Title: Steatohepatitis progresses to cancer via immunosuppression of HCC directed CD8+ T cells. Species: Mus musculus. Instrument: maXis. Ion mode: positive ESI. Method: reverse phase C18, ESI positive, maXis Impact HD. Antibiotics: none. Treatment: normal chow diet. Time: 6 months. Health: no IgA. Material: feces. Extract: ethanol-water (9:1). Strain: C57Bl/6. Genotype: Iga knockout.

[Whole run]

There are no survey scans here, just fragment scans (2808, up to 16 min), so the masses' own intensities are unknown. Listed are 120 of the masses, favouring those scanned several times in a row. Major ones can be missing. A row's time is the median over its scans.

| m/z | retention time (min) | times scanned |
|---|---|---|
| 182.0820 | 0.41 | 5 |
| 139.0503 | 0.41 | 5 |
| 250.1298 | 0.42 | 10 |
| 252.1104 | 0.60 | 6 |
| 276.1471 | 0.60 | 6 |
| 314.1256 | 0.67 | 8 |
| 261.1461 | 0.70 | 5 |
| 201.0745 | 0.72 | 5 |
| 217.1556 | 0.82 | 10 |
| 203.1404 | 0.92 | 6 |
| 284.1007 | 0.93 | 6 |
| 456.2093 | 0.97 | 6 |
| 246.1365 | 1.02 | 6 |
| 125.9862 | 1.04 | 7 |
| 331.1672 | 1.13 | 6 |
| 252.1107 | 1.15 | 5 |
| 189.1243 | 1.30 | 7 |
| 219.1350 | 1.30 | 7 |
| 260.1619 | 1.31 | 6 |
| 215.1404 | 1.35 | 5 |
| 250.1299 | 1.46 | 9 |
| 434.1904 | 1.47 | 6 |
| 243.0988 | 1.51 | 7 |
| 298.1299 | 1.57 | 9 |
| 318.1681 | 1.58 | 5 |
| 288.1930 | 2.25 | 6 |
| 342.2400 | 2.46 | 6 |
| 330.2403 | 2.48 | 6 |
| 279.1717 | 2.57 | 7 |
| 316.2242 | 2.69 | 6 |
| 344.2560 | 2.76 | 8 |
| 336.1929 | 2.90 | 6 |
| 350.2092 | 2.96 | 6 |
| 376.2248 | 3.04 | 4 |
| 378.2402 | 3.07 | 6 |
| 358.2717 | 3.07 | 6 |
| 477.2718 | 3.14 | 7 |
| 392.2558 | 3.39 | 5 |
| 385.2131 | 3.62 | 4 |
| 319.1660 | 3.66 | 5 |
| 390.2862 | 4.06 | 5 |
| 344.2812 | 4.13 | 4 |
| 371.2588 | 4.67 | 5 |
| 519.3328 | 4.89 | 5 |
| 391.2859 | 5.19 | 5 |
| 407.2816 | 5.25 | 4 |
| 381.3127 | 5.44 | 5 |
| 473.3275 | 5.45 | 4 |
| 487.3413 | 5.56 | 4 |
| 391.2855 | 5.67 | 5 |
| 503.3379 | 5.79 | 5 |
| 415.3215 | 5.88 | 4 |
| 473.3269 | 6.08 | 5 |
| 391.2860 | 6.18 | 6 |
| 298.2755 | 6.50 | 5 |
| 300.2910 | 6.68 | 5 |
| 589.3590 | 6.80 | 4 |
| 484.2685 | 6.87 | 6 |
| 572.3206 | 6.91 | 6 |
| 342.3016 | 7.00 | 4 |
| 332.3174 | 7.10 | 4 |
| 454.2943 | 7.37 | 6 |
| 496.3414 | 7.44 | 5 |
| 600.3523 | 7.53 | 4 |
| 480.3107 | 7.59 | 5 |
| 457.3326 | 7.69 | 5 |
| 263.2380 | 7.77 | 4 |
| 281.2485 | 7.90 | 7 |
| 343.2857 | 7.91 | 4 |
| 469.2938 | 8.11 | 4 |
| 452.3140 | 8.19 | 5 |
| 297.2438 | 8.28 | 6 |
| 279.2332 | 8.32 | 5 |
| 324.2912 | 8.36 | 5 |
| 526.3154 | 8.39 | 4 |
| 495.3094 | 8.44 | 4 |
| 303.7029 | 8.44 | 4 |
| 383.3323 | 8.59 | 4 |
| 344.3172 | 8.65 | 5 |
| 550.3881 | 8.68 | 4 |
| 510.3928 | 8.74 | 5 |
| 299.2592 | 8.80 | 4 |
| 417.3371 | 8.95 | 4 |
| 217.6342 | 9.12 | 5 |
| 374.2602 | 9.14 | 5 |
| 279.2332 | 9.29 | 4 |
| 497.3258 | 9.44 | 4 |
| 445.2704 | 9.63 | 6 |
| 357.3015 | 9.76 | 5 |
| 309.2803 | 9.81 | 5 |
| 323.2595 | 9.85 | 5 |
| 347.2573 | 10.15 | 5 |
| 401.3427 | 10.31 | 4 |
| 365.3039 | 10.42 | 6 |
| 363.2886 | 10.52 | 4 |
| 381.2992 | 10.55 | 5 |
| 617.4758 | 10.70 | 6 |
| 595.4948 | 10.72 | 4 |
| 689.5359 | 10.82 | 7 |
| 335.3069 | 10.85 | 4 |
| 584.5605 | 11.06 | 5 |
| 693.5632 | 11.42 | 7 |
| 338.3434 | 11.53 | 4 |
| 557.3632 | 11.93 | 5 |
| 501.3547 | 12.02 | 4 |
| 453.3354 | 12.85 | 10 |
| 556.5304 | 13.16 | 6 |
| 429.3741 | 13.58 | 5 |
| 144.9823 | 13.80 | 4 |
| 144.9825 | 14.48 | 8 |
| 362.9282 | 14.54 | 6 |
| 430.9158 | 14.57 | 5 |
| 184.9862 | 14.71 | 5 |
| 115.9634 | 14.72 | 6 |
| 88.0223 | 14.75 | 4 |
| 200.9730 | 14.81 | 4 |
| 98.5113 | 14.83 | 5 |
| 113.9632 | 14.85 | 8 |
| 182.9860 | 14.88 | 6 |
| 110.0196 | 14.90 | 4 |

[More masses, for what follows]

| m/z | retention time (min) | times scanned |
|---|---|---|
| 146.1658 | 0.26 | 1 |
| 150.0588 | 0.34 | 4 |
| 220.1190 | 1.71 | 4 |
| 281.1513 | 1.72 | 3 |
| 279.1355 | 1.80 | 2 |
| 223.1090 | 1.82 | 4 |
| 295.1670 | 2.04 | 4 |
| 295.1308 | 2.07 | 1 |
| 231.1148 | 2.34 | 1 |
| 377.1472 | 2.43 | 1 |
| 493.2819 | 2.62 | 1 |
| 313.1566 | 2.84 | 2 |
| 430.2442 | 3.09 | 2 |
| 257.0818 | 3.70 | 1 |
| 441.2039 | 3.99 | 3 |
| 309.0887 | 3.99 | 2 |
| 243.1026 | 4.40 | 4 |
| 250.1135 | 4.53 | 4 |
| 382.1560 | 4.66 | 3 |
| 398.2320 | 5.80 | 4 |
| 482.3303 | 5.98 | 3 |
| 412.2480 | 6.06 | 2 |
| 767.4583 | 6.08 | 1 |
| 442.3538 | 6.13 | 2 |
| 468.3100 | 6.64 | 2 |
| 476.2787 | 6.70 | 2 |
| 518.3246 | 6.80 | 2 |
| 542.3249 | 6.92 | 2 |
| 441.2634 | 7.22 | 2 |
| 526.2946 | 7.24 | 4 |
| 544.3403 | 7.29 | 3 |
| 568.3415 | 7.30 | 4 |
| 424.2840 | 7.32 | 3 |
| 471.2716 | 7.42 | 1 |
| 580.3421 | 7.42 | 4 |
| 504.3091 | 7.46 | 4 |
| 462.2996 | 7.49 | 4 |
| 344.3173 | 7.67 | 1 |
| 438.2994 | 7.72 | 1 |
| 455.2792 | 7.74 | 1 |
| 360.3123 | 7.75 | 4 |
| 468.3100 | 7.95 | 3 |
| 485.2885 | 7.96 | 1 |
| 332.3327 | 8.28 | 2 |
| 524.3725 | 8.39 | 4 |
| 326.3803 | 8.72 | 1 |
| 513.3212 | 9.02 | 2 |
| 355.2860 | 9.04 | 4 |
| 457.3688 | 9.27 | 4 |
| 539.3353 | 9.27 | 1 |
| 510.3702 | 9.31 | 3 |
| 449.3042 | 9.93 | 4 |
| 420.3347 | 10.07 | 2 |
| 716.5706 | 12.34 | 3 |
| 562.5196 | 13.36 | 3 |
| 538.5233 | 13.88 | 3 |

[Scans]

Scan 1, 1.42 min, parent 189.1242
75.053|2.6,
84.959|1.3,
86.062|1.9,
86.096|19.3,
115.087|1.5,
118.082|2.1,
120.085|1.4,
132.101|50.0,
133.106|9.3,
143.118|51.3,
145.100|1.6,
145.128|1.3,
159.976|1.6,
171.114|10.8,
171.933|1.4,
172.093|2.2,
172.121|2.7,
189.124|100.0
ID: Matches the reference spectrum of Gly-Leu. Formula C8H16N2O3, ion [M+H]+, structure C(=O)(CN)NC(CC(C)C)C(=O)O. Regioisomers cannot be ruled out by MS2.
Peak formulas, by exact mass:
- 189.124: C8H17N2O3+ precursor
- 143.118: C7H15N2O+ (loss of CH2O2)
- 86.096: C5H12N+ (loss of C3H5NO3)

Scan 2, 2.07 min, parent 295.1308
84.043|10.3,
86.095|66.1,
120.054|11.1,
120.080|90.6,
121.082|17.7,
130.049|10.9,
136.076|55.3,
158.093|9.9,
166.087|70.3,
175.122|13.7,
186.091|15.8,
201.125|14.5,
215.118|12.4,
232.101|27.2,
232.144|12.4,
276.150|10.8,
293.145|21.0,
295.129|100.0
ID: [M+H]+ of C14H18N2O5; best candidate, uncertain: Glutamylphenylalanine, NC(CCC(=O)NC(Cc1ccccc1)C(=O)O)C(=O)O. Estimated probability 0.58. Class: Carboxylic acids and derivatives.
Peak formulas, by exact mass:
- 295.129: C14H19N2O5+ precursor
- 215.118: C13H15N2O+ (loss of CH4O4)
- 186.091: C12H12NO+ (loss of C2H7NO4)
- 166.087: C9H12NO2+ (loss of C5H7NO3)
- 136.076: C8H10NO+ (loss of C6H9NO4)
- 120.080: C8H10N+ (loss of C6H9NO5)
Structure candidates for C14H18N2O5 [M+H]+, most likely first:
- Glutamylphenylalanine, NC(CCC(=O)NC(Cc1ccccc1)C(=O)O)C(=O)O, p=58%
- something else, p=42%

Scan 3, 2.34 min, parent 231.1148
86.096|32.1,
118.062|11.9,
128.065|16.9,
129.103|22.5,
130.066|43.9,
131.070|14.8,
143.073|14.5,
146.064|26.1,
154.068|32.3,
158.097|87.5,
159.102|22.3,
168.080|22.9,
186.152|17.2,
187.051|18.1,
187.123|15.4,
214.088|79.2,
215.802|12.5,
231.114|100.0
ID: [M+H]+ of C13H14N2O2; best candidate, uncertain: Tetrahydroharman-3-carboxylic acid, CC1NC(C(=O)O)Cc2c1[nH]c1ccccc21. A better scan would help confirm this. Estimated probability 0.65.
Peak formulas, by exact mass:
- 231.114: C13H15N2O2+ precursor
- 214.088: C13H12NO2+ (loss of NH3)
- 187.123: C12H15N2+ (loss of CO2)
- 187.051: C10H7N2O2+ (loss of C3H8)
- 168.080: C12H10N+ (loss of CH5NO2)
- 158.097: C11H12N+ (loss of C2H3NO2)
- 143.073: C10H9N+•
- 130.066: C9H8N+ (loss of C4H7NO2)
Structure candidates for C13H14N2O2 [M+H]+, most likely first:
- Tetrahydroharman-3-carboxylic acid, CC1NC(C(=O)O)Cc2c1[nH]c1ccccc21, p=65%
- something else, p=35%

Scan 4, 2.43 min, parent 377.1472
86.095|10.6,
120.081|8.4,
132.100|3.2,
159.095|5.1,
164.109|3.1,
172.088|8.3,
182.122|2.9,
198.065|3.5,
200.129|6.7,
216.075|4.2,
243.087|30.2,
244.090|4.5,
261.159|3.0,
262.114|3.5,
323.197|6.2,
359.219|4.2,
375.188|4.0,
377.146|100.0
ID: [M+H]+ of C17H20N4O6; best candidate, uncertain: Riboflavin, Cc1cc2nc3c(=O)[nH]c(=O)nc-3n(CC(O)C(O)C(O)CO)c2cc1C. Estimated probability 0.58. Class: Pteridines and derivatives.
Peak formulas, by exact mass:
- 377.146: C17H21N4O6+ precursor
- 261.159: C15H21N2O2+ (loss of C2N2O4)
- 216.075: C8H12N2O5+•
- 198.065: C8H10N2O4+•
- 172.088: C10H10N3+
- 120.081: C8H10N+
Structure candidates for C17H20N4O6 [M+H]+, most likely first:
- Riboflavin, Cc1cc2nc3c(=O)[nH]c(=O)nc-3n(CC(O)C(O)C(O)CO)c2cc1C, p=58%
- Cc1ccc2c(nc3c(=O)[nH]c(=O)nc-3n2CC(O)C(O)C(O)CO)c1C, p=8%
- something else, p=34%

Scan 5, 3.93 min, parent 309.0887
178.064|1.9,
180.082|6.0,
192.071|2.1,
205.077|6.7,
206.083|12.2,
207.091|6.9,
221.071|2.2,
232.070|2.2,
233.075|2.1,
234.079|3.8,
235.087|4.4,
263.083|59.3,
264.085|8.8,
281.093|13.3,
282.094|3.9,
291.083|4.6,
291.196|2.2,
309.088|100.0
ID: [M+H]+ of C17H12N2O4, probably Flazin, O=C(O)c1cc2c([nH]c3ccccc32)c(-c2ccc(CO)o2)n1. Estimated probability 0.79. Class: Harmala alkaloids.
Peak formulas, by exact mass:
- 309.088: C17H13N2O4+ precursor
- 281.093: C16H13N2O3+ (loss of CO)
- 263.083: C16H11N2O2+ (loss of CH2O2)
- 235.087: C15H11N2O+ (loss of C2H2O3)
- 206.083: C14H10N2+•
- 205.077: C14H9N2+ (loss of C3H4O4)
- 180.082: C13H10N+ (loss of C4H3NO4)
Structure candidates for C17H12N2O4 [M+H]+, most likely first:
- Flazin, O=C(O)c1cc2c([nH]c3ccccc32)c(-c2ccc(CO)o2)n1, p=79%
- something else, p=21%

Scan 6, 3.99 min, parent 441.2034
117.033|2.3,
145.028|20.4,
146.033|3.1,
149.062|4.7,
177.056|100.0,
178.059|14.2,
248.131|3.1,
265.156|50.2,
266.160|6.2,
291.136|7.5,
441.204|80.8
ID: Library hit: Diferuloyl putrescine; C24H28N2O6; [M+H]+; COc1cc(C=CC(=O)NCCCCNC(=O)C=Cc2ccc(O)c(OC)c2)ccc1O.
Peak formulas, by exact mass:
- 441.204: C24H29N2O6+ precursor
- 291.136: C15H19N2O4+ (*C(=O)NCCCCNC(=O)C=Cc1ccc(O)c(OC)c1)
- 265.156: C14H21N2O3+ (*NCCCCNC(=O)C=Cc1ccc(O)c(OC)c1)
- 177.056: C10H9O3+ feruloyl acylium
- 145.028: C9H5O2+
- 117.033: C8H5O+

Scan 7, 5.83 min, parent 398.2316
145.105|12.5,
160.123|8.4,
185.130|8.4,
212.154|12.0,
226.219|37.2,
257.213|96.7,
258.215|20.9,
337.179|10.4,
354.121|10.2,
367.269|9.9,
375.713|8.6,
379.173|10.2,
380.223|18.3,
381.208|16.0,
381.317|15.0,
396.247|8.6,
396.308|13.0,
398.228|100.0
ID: Lipid: LPE 12:0 (C17H36NO7P, [M+H]+).
Peak formulas, by exact mass:
- 398.228: C17H37NO7P+ precursor
- 337.179: C15H30O6P+ (loss of C2H7NO)
- 257.213: C15H29O3+ (loss of C2H8NO4P)

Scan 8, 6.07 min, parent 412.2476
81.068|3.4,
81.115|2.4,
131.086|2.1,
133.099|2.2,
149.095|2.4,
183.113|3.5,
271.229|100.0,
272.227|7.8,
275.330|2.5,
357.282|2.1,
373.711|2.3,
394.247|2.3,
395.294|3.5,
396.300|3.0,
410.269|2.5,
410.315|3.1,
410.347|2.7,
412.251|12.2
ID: Fragments are those of a lysophosphatidylethanolamine. Mass fits LPE 13:0, C18H38NO7P, as [M+H]+. Branching and the place of the chain on the backbone are not determined.

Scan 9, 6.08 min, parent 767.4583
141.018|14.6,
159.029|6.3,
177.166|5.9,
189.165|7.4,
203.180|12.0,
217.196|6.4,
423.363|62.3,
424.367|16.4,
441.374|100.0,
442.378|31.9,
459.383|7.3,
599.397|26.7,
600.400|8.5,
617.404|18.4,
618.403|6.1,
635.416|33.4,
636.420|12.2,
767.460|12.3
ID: Tentatively Soyasaponin IV, CC1(C)CC(O)C2(C)CCC3(C)C(=CCC4C5(C)CCC(OC6OC(C(=O)O)C(O)C(O)C6OC6OCC(O)C(O)C6O)C(C)(CO)C5CCC43C)C2C1 or a related isomer (C41H66O13, [M+H]+). Estimated probability 0.57.
Peak formulas, by exact mass:
- 767.460: C41H67O13+ precursor
- 635.416: C36H59O9+ (loss of C5H8O4)
- 617.404: C36H57O8+ (loss of C5H10O5)
- 599.397: C36H55O7+ (loss of C5H12O6)
- 459.383: C30H51O3+
- 441.374: C30H49O2+
- 423.363: C30H47O+
- 217.196: C16H25+
- 203.180: C15H23+
- 189.165: C14H21+
- 159.029: C6H7O5+
- 141.018: C6H5O4+
Structure candidates for C41H66O13 [M+H]+, most likely first:
- Soyasaponin IV, CC1(C)CC(O)C2(C)CCC3(C)C(=CCC4C5(C)CCC(OC6OC(C(=O)O)C(O)C(O)C6OC6OCC(O)C(O)C6O)C(C)(CO)C5CCC43C)C2C1, p=17%
- something else, p=83%

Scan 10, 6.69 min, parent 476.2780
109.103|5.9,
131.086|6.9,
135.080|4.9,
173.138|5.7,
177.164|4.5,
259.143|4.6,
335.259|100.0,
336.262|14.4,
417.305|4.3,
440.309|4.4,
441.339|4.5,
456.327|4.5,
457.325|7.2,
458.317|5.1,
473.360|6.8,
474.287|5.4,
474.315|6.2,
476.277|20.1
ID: Lipid: LPE 18:3 (C23H42NO7P, [M+H]+). The chain is known only by its carbons and double bonds.
Peak formulas, by exact mass:
- 476.277: C23H43NO7P+ precursor
- 335.259: C21H35O3+ (loss of C2H8NO4P)
- 177.164: C13H21+
- 135.080: C9H11O+
- 131.086: C10H11+

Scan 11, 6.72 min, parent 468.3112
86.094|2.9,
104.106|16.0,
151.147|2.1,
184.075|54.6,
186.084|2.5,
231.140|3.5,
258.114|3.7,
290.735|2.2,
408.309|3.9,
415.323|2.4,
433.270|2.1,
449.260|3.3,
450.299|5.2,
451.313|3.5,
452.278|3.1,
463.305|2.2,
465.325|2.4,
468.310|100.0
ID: Level 3: LPC 14:0 | C22H46NO7P | [M+H]+. Branching and the place of the chain on the backbone are not determined.
Peak formulas, by exact mass:
- 468.310: C22H47NO7P+ precursor
- 452.278: C21H43NO7P+ (loss of CH4)
- 450.299: C22H45NO6P+ (loss of H2O)
- 184.075: C5H15NO4P+
- 104.106: C5H14NO+

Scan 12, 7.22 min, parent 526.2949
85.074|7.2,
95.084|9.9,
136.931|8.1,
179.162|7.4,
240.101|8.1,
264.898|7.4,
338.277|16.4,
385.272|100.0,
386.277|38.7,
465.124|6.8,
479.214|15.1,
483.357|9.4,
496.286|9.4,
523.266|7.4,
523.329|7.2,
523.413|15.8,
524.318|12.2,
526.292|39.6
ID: [M+H]+ of LPE 22:6, C27H44NO7P (rule-based lipid annotation).
Peak formulas, by exact mass:
- 526.292: C27H45NO7P+ precursor
- 240.101: C8H19NO5P+

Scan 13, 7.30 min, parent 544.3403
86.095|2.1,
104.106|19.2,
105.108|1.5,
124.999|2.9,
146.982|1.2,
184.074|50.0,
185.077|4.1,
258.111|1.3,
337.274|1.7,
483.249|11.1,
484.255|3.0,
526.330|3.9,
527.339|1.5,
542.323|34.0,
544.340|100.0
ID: Likely the lipid LPC 20:4 (C28H50NO7P, [M+H]+).

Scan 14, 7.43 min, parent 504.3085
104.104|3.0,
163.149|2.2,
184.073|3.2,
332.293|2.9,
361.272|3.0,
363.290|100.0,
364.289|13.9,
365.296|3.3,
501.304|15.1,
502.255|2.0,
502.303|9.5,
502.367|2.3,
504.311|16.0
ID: Level 3: LPE 20:3 | C25H46NO7P | [M+H]+.
Peak formulas, by exact mass:
- 504.311: C25H47NO7P+ precursor
- 363.290: C23H39O3+ (loss of C2H8NO4P)

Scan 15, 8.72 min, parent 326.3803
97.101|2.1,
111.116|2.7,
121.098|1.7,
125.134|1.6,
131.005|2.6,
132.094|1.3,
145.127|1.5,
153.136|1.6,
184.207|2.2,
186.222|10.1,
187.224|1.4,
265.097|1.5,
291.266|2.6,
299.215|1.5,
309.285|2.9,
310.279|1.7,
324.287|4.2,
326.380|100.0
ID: Tentatively Didecyl-dimethylammonium, CCCCCCCCCC[N+](C)(C)CCCCCCCCCC or a related isomer (C22H48N, [M]+).

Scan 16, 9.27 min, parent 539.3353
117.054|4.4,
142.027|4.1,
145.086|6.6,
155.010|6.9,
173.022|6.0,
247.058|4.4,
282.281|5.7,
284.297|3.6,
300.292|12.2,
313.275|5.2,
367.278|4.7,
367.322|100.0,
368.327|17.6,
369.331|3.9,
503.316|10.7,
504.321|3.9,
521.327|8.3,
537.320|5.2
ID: A weak lead: LPG 20:1, C26H51O9P, [M+H]+. Estimated probability 0.62.
Peak formulas, by exact mass:
- 521.327: C26H50O8P+ (loss of H2O)
- 503.316: C26H48O7P+ (loss of 2 H2O)
- 367.322: C23H43O3+ (loss of C3H9O6P)
- 313.275: C19H37O3+
- 247.058: C6H16O8P+
- 145.086: C7H13O3+
- 117.054: C5H9O3+

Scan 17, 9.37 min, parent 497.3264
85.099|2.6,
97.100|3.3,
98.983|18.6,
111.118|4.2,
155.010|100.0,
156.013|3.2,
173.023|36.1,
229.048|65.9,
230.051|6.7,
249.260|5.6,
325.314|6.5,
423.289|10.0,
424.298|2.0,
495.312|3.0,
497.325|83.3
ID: [M+H]+ of LPG O-18:1, C24H49O8P. Estimated probability 0.91.
Peak formulas, by exact mass:
- 497.325: C24H50O8P+ precursor
- 423.289: C21H44O6P+ (loss of C3H6O2)
- 229.048: C6H14O7P+
- 155.010: C3H8O5P+
- 111.118: C8H15+

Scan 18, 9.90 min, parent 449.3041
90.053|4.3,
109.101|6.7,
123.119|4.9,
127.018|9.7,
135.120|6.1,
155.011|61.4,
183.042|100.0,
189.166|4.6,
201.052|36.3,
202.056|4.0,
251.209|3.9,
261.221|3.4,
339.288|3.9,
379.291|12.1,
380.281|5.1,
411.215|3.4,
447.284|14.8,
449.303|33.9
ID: A weak lead: LPA O-20:2, C23H45O6P, [M+H]+. A better scan would help confirm this. Estimated probability 0.61.
Peak formulas, by exact mass:
- 449.303: C23H46O6P+ precursor
- 201.052: C5H14O6P+
- 183.042: C5H12O5P+
- 155.011: C3H8O5P+
- 109.101: C8H13+

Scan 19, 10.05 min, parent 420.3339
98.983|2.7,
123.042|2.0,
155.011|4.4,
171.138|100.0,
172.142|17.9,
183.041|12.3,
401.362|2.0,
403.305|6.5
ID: [M+NH4]+ of C22H42O6; best candidate, uncertain: Triethylene glycol bis(2-ethylhexanoate), CCCCC(CC)C(=O)OCCOCCOCCOC(=O)C(CC)CCCC. A better scan would help confirm this. Estimated probability 0.55.
Peak formulas, by exact mass:
- 403.305: C22H43O6+ (loss of NH3)
- 171.138: C10H19O2+
Structure candidates for C22H42O6 [M+NH4]+, most likely first:
- Triethylene glycol bis(2-ethylhexanoate), CCCCC(CC)C(=O)OCCOCCOCCOC(=O)C(CC)CCCC, p=55%
- something else, p=45%

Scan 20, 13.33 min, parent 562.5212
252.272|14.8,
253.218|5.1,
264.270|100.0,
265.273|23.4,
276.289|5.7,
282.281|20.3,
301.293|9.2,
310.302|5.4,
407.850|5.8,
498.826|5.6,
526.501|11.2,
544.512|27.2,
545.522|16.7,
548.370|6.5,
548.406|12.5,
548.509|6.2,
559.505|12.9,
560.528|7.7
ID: The fragments point to ceramide: Cer 18:1;O2/18:2, C36H67NO3, [M+H]+. Double-bond positions are not determined.
Peak formulas, by exact mass:
- 544.512: C36H66NO2+ (loss of H2O)
- 526.501: C36H64NO+ (loss of 2 H2O)
- 282.281: C18H36NO+
- 264.270: C18H34N+
- 253.218: C16H29O2+

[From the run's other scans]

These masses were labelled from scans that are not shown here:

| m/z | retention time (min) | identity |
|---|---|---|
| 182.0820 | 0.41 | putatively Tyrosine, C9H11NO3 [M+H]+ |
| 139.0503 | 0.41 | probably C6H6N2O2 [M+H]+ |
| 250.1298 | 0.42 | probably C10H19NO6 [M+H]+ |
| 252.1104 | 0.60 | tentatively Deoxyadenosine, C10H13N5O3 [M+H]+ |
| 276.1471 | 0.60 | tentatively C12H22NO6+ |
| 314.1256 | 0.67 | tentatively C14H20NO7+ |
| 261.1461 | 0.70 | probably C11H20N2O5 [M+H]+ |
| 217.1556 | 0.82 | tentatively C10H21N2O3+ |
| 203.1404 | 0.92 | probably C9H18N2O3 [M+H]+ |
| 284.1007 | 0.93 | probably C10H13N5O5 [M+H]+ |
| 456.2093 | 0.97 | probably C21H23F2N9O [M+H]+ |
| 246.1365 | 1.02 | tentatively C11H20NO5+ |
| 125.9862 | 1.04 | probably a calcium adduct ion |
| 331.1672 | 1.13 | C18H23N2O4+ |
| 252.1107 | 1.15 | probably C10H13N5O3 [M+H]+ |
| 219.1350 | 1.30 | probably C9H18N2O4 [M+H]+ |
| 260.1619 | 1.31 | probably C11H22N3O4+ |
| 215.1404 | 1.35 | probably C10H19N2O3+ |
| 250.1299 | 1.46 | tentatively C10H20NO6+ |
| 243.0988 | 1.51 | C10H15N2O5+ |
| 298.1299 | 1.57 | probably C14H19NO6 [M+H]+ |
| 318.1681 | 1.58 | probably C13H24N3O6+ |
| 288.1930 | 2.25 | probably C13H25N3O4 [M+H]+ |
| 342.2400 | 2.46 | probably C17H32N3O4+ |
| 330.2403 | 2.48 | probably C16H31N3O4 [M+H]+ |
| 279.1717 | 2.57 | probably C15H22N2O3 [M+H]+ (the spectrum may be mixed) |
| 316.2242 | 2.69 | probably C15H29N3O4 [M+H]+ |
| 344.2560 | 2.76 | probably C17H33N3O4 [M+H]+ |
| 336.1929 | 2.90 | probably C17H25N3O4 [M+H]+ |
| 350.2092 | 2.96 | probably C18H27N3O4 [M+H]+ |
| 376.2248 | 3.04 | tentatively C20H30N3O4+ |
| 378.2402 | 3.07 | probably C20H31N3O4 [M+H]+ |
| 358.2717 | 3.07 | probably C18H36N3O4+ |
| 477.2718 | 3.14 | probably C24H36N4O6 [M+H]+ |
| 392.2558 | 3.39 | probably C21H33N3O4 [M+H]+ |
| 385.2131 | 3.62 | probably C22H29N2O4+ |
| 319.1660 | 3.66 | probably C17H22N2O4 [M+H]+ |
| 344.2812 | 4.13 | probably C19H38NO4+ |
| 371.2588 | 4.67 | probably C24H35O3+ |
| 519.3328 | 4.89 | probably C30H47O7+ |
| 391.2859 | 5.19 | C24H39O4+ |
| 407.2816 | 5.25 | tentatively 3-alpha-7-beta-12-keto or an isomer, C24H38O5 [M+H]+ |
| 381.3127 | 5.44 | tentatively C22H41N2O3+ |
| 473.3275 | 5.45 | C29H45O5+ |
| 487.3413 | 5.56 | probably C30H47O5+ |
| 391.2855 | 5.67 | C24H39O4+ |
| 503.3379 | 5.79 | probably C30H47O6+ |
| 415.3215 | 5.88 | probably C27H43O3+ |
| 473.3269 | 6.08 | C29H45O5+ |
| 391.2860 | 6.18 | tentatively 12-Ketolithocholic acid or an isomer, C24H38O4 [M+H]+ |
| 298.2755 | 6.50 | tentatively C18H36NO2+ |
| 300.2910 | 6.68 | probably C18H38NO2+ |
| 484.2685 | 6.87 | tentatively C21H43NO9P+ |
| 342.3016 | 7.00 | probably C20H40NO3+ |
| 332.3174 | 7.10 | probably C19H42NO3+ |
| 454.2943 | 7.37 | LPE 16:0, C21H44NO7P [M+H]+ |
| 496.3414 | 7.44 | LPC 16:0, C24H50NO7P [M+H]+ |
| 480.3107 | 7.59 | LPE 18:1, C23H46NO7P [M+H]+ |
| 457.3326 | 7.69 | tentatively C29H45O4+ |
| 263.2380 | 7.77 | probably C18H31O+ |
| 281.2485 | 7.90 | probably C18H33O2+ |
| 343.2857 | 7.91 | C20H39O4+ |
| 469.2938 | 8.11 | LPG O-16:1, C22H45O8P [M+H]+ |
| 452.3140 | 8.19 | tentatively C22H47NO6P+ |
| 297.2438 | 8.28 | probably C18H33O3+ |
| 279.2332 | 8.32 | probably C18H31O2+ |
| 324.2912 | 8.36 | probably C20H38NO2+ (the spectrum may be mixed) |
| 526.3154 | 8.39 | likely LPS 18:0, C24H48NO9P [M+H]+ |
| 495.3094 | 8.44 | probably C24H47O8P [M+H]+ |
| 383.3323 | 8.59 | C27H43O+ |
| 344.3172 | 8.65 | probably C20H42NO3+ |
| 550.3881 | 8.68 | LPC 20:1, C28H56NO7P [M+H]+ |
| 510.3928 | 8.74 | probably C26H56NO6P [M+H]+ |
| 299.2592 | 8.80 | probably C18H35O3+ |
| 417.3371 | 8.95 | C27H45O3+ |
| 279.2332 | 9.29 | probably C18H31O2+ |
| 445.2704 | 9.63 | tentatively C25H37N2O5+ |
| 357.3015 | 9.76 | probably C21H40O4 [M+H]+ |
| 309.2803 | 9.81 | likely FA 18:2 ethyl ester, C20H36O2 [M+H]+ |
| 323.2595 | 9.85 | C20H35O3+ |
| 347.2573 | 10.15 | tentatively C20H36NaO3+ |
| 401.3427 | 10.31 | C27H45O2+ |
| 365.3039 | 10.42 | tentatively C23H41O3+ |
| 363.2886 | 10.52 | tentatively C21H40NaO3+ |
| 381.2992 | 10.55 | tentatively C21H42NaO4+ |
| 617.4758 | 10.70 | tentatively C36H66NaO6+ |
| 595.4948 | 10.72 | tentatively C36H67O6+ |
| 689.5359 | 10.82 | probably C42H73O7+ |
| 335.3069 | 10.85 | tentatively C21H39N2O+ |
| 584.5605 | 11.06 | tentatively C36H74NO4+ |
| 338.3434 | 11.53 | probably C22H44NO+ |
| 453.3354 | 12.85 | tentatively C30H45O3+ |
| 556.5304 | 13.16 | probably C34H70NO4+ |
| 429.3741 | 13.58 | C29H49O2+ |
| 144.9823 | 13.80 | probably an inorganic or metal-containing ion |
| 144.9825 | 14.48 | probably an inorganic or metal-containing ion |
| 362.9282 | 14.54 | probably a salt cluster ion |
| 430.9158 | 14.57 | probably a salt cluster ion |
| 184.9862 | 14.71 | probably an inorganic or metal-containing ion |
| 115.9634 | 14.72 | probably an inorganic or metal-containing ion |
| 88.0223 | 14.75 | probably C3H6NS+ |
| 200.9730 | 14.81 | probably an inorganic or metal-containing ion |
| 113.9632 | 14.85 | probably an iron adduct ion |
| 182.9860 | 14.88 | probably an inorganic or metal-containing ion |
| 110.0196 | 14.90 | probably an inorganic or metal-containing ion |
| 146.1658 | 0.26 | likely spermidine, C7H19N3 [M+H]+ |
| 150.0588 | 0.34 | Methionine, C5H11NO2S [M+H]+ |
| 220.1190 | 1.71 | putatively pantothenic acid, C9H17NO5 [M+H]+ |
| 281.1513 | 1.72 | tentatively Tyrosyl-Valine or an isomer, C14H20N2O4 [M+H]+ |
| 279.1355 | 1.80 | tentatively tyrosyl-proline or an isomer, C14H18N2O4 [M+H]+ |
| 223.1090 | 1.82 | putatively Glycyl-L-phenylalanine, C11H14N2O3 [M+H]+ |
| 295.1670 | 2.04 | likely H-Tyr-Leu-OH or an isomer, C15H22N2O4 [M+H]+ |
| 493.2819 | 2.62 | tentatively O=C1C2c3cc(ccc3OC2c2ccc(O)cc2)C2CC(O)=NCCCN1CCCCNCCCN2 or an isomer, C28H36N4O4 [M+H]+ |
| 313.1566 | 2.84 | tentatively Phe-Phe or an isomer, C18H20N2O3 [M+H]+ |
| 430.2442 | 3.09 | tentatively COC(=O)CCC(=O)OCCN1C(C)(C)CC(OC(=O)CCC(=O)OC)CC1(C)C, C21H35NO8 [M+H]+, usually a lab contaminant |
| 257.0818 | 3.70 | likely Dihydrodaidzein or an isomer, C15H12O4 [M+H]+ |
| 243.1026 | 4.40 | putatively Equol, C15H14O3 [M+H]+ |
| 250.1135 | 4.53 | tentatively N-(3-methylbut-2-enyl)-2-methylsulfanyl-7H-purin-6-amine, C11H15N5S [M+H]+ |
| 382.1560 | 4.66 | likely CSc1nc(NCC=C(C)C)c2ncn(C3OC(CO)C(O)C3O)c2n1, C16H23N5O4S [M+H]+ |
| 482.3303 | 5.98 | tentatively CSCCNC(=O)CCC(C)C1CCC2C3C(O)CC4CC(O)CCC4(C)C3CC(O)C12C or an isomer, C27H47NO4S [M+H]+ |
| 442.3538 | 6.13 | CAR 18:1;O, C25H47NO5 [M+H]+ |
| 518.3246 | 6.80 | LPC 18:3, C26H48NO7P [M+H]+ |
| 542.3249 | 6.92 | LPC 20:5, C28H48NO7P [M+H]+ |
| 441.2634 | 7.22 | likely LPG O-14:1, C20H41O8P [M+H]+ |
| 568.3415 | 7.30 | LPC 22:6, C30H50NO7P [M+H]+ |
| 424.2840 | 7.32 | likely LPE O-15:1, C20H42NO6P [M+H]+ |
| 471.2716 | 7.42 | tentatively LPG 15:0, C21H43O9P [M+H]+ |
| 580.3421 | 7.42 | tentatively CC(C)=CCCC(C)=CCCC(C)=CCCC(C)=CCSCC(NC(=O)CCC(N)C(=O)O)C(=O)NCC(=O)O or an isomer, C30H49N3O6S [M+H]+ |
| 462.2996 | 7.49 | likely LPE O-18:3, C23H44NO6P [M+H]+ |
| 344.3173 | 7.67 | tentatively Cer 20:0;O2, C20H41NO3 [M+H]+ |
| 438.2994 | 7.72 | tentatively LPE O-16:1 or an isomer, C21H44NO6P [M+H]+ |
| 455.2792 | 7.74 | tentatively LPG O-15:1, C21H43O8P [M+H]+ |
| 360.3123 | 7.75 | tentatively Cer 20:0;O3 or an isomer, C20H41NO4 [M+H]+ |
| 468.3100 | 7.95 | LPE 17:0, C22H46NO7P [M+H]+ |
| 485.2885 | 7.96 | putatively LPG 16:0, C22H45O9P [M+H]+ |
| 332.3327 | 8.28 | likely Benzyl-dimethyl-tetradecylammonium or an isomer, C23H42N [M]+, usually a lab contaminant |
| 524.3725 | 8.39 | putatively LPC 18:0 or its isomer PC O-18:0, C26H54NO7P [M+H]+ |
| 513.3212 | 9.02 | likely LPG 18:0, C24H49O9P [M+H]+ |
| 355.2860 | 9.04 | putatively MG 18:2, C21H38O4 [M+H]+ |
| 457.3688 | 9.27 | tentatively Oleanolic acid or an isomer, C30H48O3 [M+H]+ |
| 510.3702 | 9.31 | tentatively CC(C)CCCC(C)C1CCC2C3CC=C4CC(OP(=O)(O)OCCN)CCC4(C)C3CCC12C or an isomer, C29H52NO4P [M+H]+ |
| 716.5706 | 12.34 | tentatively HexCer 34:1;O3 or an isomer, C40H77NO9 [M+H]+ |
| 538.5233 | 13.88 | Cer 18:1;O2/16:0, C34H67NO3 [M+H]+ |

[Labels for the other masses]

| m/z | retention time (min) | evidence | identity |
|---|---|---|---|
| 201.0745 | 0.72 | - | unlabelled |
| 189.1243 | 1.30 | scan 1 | putatively Gly-Leu or an isomer, C8H16N2O3 [M+H]+ |
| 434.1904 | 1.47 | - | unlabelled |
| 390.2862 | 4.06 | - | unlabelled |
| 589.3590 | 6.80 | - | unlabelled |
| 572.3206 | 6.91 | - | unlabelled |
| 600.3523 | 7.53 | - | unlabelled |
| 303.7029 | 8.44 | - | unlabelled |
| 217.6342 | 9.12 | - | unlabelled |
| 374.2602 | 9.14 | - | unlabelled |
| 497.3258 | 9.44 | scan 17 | LPG O-18:1, C24H49O8P [M+H]+ |
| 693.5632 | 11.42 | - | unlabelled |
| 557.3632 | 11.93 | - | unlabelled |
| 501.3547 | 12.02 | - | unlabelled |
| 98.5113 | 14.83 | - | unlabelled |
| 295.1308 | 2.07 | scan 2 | tentatively Glutamylphenylalanine, C14H18N2O5 [M+H]+ |
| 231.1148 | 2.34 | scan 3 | tentatively Tetrahydroharman-3-carboxylic acid, C13H14N2O2 [M+H]+ |
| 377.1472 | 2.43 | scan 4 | tentatively Riboflavin, C17H20N4O6 [M+H]+ |
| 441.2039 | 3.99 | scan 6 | putatively Diferuloyl putrescine, C24H28N2O6 [M+H]+ |
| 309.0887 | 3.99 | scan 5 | likely Flazin, C17H12N2O4 [M+H]+ |
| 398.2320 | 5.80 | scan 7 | LPE 12:0, C17H36NO7P [M+H]+ |
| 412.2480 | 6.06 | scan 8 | LPE 13:0, C18H38NO7P [M+H]+ |
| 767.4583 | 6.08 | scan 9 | tentatively Soyasaponin IV or an isomer, C41H66O13 [M+H]+ |
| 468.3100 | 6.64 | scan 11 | LPC 14:0, C22H46NO7P [M+H]+ |
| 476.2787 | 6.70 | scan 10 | LPE 18:3, C23H42NO7P [M+H]+ |
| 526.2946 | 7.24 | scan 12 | LPE 22:6, C27H44NO7P [M+H]+ |
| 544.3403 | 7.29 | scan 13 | likely LPC 20:4, C28H50NO7P [M+H]+ |
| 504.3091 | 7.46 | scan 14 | LPE 20:3, C25H46NO7P [M+H]+ |
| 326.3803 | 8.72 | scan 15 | tentatively Didecyl-dimethylammonium or an isomer, C22H48N [M]+, usually a lab contaminant |
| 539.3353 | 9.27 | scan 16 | tentatively LPG 20:1, C26H51O9P [M+H]+ |
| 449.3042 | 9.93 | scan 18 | tentatively LPA O-20:2, C23H45O6P [M+H]+ |
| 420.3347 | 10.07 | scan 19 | tentatively Triethylene glycol bis(2-ethylhexanoate), C22H42O6 [M+NH4]+, usually a lab contaminant |
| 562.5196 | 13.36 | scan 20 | Cer 18:1;O2/18:2, C36H67NO3 [M+H]+ |

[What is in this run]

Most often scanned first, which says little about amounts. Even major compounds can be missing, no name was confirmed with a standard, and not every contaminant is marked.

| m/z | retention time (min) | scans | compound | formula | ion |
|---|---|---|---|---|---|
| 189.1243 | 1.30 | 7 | putatively Gly-Leu or an isomer | C8H16N2O3 | [M+H]+ |
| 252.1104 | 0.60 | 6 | tentatively Deoxyadenosine | C10H13N5O3 | [M+H]+ |
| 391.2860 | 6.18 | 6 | tentatively 12-Ketolithocholic acid or an isomer | C24H38O4 | [M+H]+ |
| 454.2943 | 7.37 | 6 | LPE 16:0 | C21H44NO7P | [M+H]+ |
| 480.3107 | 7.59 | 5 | LPE 18:1 | C23H46NO7P | [M+H]+ |
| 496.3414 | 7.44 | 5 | LPC 16:0 | C24H50NO7P | [M+H]+ |
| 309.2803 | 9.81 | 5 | likely FA 18:2 ethyl ester | C20H36O2 | [M+H]+ |
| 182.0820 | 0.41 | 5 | putatively Tyrosine | C9H11NO3 | [M+H]+ |
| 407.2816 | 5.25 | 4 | tentatively 3-alpha-7-beta-12-keto or an isomer | C24H38O5 | [M+H]+ |
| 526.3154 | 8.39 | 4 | likely LPS 18:0 | C24H48NO9P | [M+H]+ |
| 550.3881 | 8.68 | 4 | LPC 20:1 | C28H56NO7P | [M+H]+ |
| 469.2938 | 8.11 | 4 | LPG O-16:1 | C22H45O8P | [M+H]+ |
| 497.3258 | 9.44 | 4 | LPG O-18:1 | C24H49O8P | [M+H]+ |
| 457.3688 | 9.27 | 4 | tentatively Oleanolic acid or an isomer | C30H48O3 | [M+H]+ |
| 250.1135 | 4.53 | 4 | tentatively N-(3-methylbut-2-enyl)-2-methylsulfanyl-7H-purin-6-amine | C11H15N5S | [M+H]+ |
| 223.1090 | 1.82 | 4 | putatively Glycyl-L-phenylalanine | C11H14N2O3 | [M+H]+ |
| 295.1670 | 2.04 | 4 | likely H-Tyr-Leu-OH or an isomer | C15H22N2O4 | [M+H]+ |
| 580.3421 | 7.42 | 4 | tentatively CC(C)=CCCC(C)=CCCC(C)=CCCC(C)=CCSCC(NC(=O)CCC(N)C(=O)O)C(=O)NCC(=O)O or an isomer | C30H49N3O6S | [M+H]+ |
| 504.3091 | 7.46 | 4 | LPE 20:3 | C25H46NO7P | [M+H]+ |
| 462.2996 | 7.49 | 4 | likely LPE O-18:3 | C23H44NO6P | [M+H]+ |
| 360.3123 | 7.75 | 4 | tentatively Cer 20:0;O3 or an isomer | C20H41NO4 | [M+H]+ |
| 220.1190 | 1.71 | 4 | putatively pantothenic acid | C9H17NO5 | [M+H]+ |
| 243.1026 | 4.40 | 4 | putatively Equol | C15H14O3 | [M+H]+ |
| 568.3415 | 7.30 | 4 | LPC 22:6 | C30H50NO7P | [M+H]+ |
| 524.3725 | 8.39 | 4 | putatively LPC 18:0 or its isomer PC O-18:0 | C26H54NO7P | [M+H]+ |
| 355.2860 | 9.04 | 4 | putatively MG 18:2 | C21H38O4 | [M+H]+ |
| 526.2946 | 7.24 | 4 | LPE 22:6 | C27H44NO7P | [M+H]+ |
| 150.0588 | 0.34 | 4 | Methionine | C5H11NO2S | [M+H]+ |
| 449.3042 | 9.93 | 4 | tentatively LPA O-20:2 | C23H45O6P | [M+H]+ |
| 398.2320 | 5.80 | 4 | LPE 12:0 | C17H36NO7P | [M+H]+ |
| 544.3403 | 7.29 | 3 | likely LPC 20:4 | C28H50NO7P | [M+H]+ |
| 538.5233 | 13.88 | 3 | Cer 18:1;O2/16:0 | C34H67NO3 | [M+H]+ |
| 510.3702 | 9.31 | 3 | tentatively CC(C)CCCC(C)C1CCC2C3CC=C4CC(OP(=O)(O)OCCN)CCC4(C)C3CCC12C or an isomer | C29H52NO4P | [M+H]+ |
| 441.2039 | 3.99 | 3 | putatively Diferuloyl putrescine | C24H28N2O6 | [M+H]+ |
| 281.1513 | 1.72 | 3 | tentatively Tyrosyl-Valine or an isomer | C14H20N2O4 | [M+H]+ |
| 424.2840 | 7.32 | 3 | likely LPE O-15:1 | C20H42NO6P | [M+H]+ |
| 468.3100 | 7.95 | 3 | LPE 17:0 | C22H46NO7P | [M+H]+ |
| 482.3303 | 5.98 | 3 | tentatively CSCCNC(=O)CCC(C)C1CCC2C3C(O)CC4CC(O)CCC4(C)C3CC(O)C12C or an isomer | C27H47NO4S | [M+H]+ |
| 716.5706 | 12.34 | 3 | tentatively HexCer 34:1;O3 or an isomer | C40H77NO9 | [M+H]+ |
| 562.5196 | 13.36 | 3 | Cer 18:1;O2/18:2 | C36H67NO3 | [M+H]+ |
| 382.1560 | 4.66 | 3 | likely CSc1nc(NCC=C(C)C)c2ncn(C3OC(CO)C(O)C3O)c2n1 | C16H23N5O4S | [M+H]+ |
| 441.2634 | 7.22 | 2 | likely LPG O-14:1 | C20H41O8P | [M+H]+ |
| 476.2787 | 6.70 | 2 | LPE 18:3 | C23H42NO7P | [M+H]+ |
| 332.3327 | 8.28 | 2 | likely Benzyl-dimethyl-tetradecylammonium or an isomer, usually a lab contaminant | C23H42N | [M]+ |
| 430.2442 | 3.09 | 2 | tentatively COC(=O)CCC(=O)OCCN1C(C)(C)CC(OC(=O)CCC(=O)OC)CC1(C)C, usually a lab contaminant | C21H35NO8 | [M+H]+ |
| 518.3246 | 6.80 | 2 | LPC 18:3 | C26H48NO7P | [M+H]+ |
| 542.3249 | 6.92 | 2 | LPC 20:5 | C28H48NO7P | [M+H]+ |
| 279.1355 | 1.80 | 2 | tentatively tyrosyl-proline or an isomer | C14H18N2O4 | [M+H]+ |
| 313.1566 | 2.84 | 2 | tentatively Phe-Phe or an isomer | C18H20N2O3 | [M+H]+ |
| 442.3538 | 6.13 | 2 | CAR 18:1;O | C25H47NO5 | [M+H]+ |
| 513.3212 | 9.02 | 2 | likely LPG 18:0 | C24H49O9P | [M+H]+ |
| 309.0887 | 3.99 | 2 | likely Flazin | C17H12N2O4 | [M+H]+ |
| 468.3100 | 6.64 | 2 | LPC 14:0 | C22H46NO7P | [M+H]+ |
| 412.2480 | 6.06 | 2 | LPE 13:0 | C18H38NO7P | [M+H]+ |
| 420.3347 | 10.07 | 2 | tentatively Triethylene glycol bis(2-ethylhexanoate), usually a lab contaminant | C22H42O6 | [M+NH4]+ |
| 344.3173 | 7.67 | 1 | tentatively Cer 20:0;O2 | C20H41NO3 | [M+H]+ |
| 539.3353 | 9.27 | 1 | tentatively LPG 20:1 | C26H51O9P | [M+H]+ |
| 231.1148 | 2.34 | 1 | tentatively Tetrahydroharman-3-carboxylic acid | C13H14N2O2 | [M+H]+ |
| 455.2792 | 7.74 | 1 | tentatively LPG O-15:1 | C21H43O8P | [M+H]+ |
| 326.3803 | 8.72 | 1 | tentatively Didecyl-dimethylammonium or an isomer, usually a lab contaminant | C22H48N | [M]+ |
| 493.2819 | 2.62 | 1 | tentatively O=C1C2c3cc(ccc3OC2c2ccc(O)cc2)C2CC(O)=NCCCN1CCCCNCCCN2 or an isomer | C28H36N4O4 | [M+H]+ |
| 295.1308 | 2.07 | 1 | tentatively Glutamylphenylalanine | C14H18N2O5 | [M+H]+ |
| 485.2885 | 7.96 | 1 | putatively LPG 16:0 | C22H45O9P | [M+H]+ |
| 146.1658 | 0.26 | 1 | likely spermidine | C7H19N3 | [M+H]+ |
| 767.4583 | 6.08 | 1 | tentatively Soyasaponin IV or an isomer | C41H66O13 | [M+H]+ |
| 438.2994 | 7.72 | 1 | tentatively LPE O-16:1 or an isomer | C21H44NO6P | [M+H]+ |
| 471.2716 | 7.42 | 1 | tentatively LPG 15:0 | C21H43O9P | [M+H]+ |
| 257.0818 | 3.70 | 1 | likely Dihydrodaidzein or an isomer | C15H12O4 | [M+H]+ |
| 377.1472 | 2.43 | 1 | tentatively Riboflavin | C17H20N4O6 | [M+H]+ |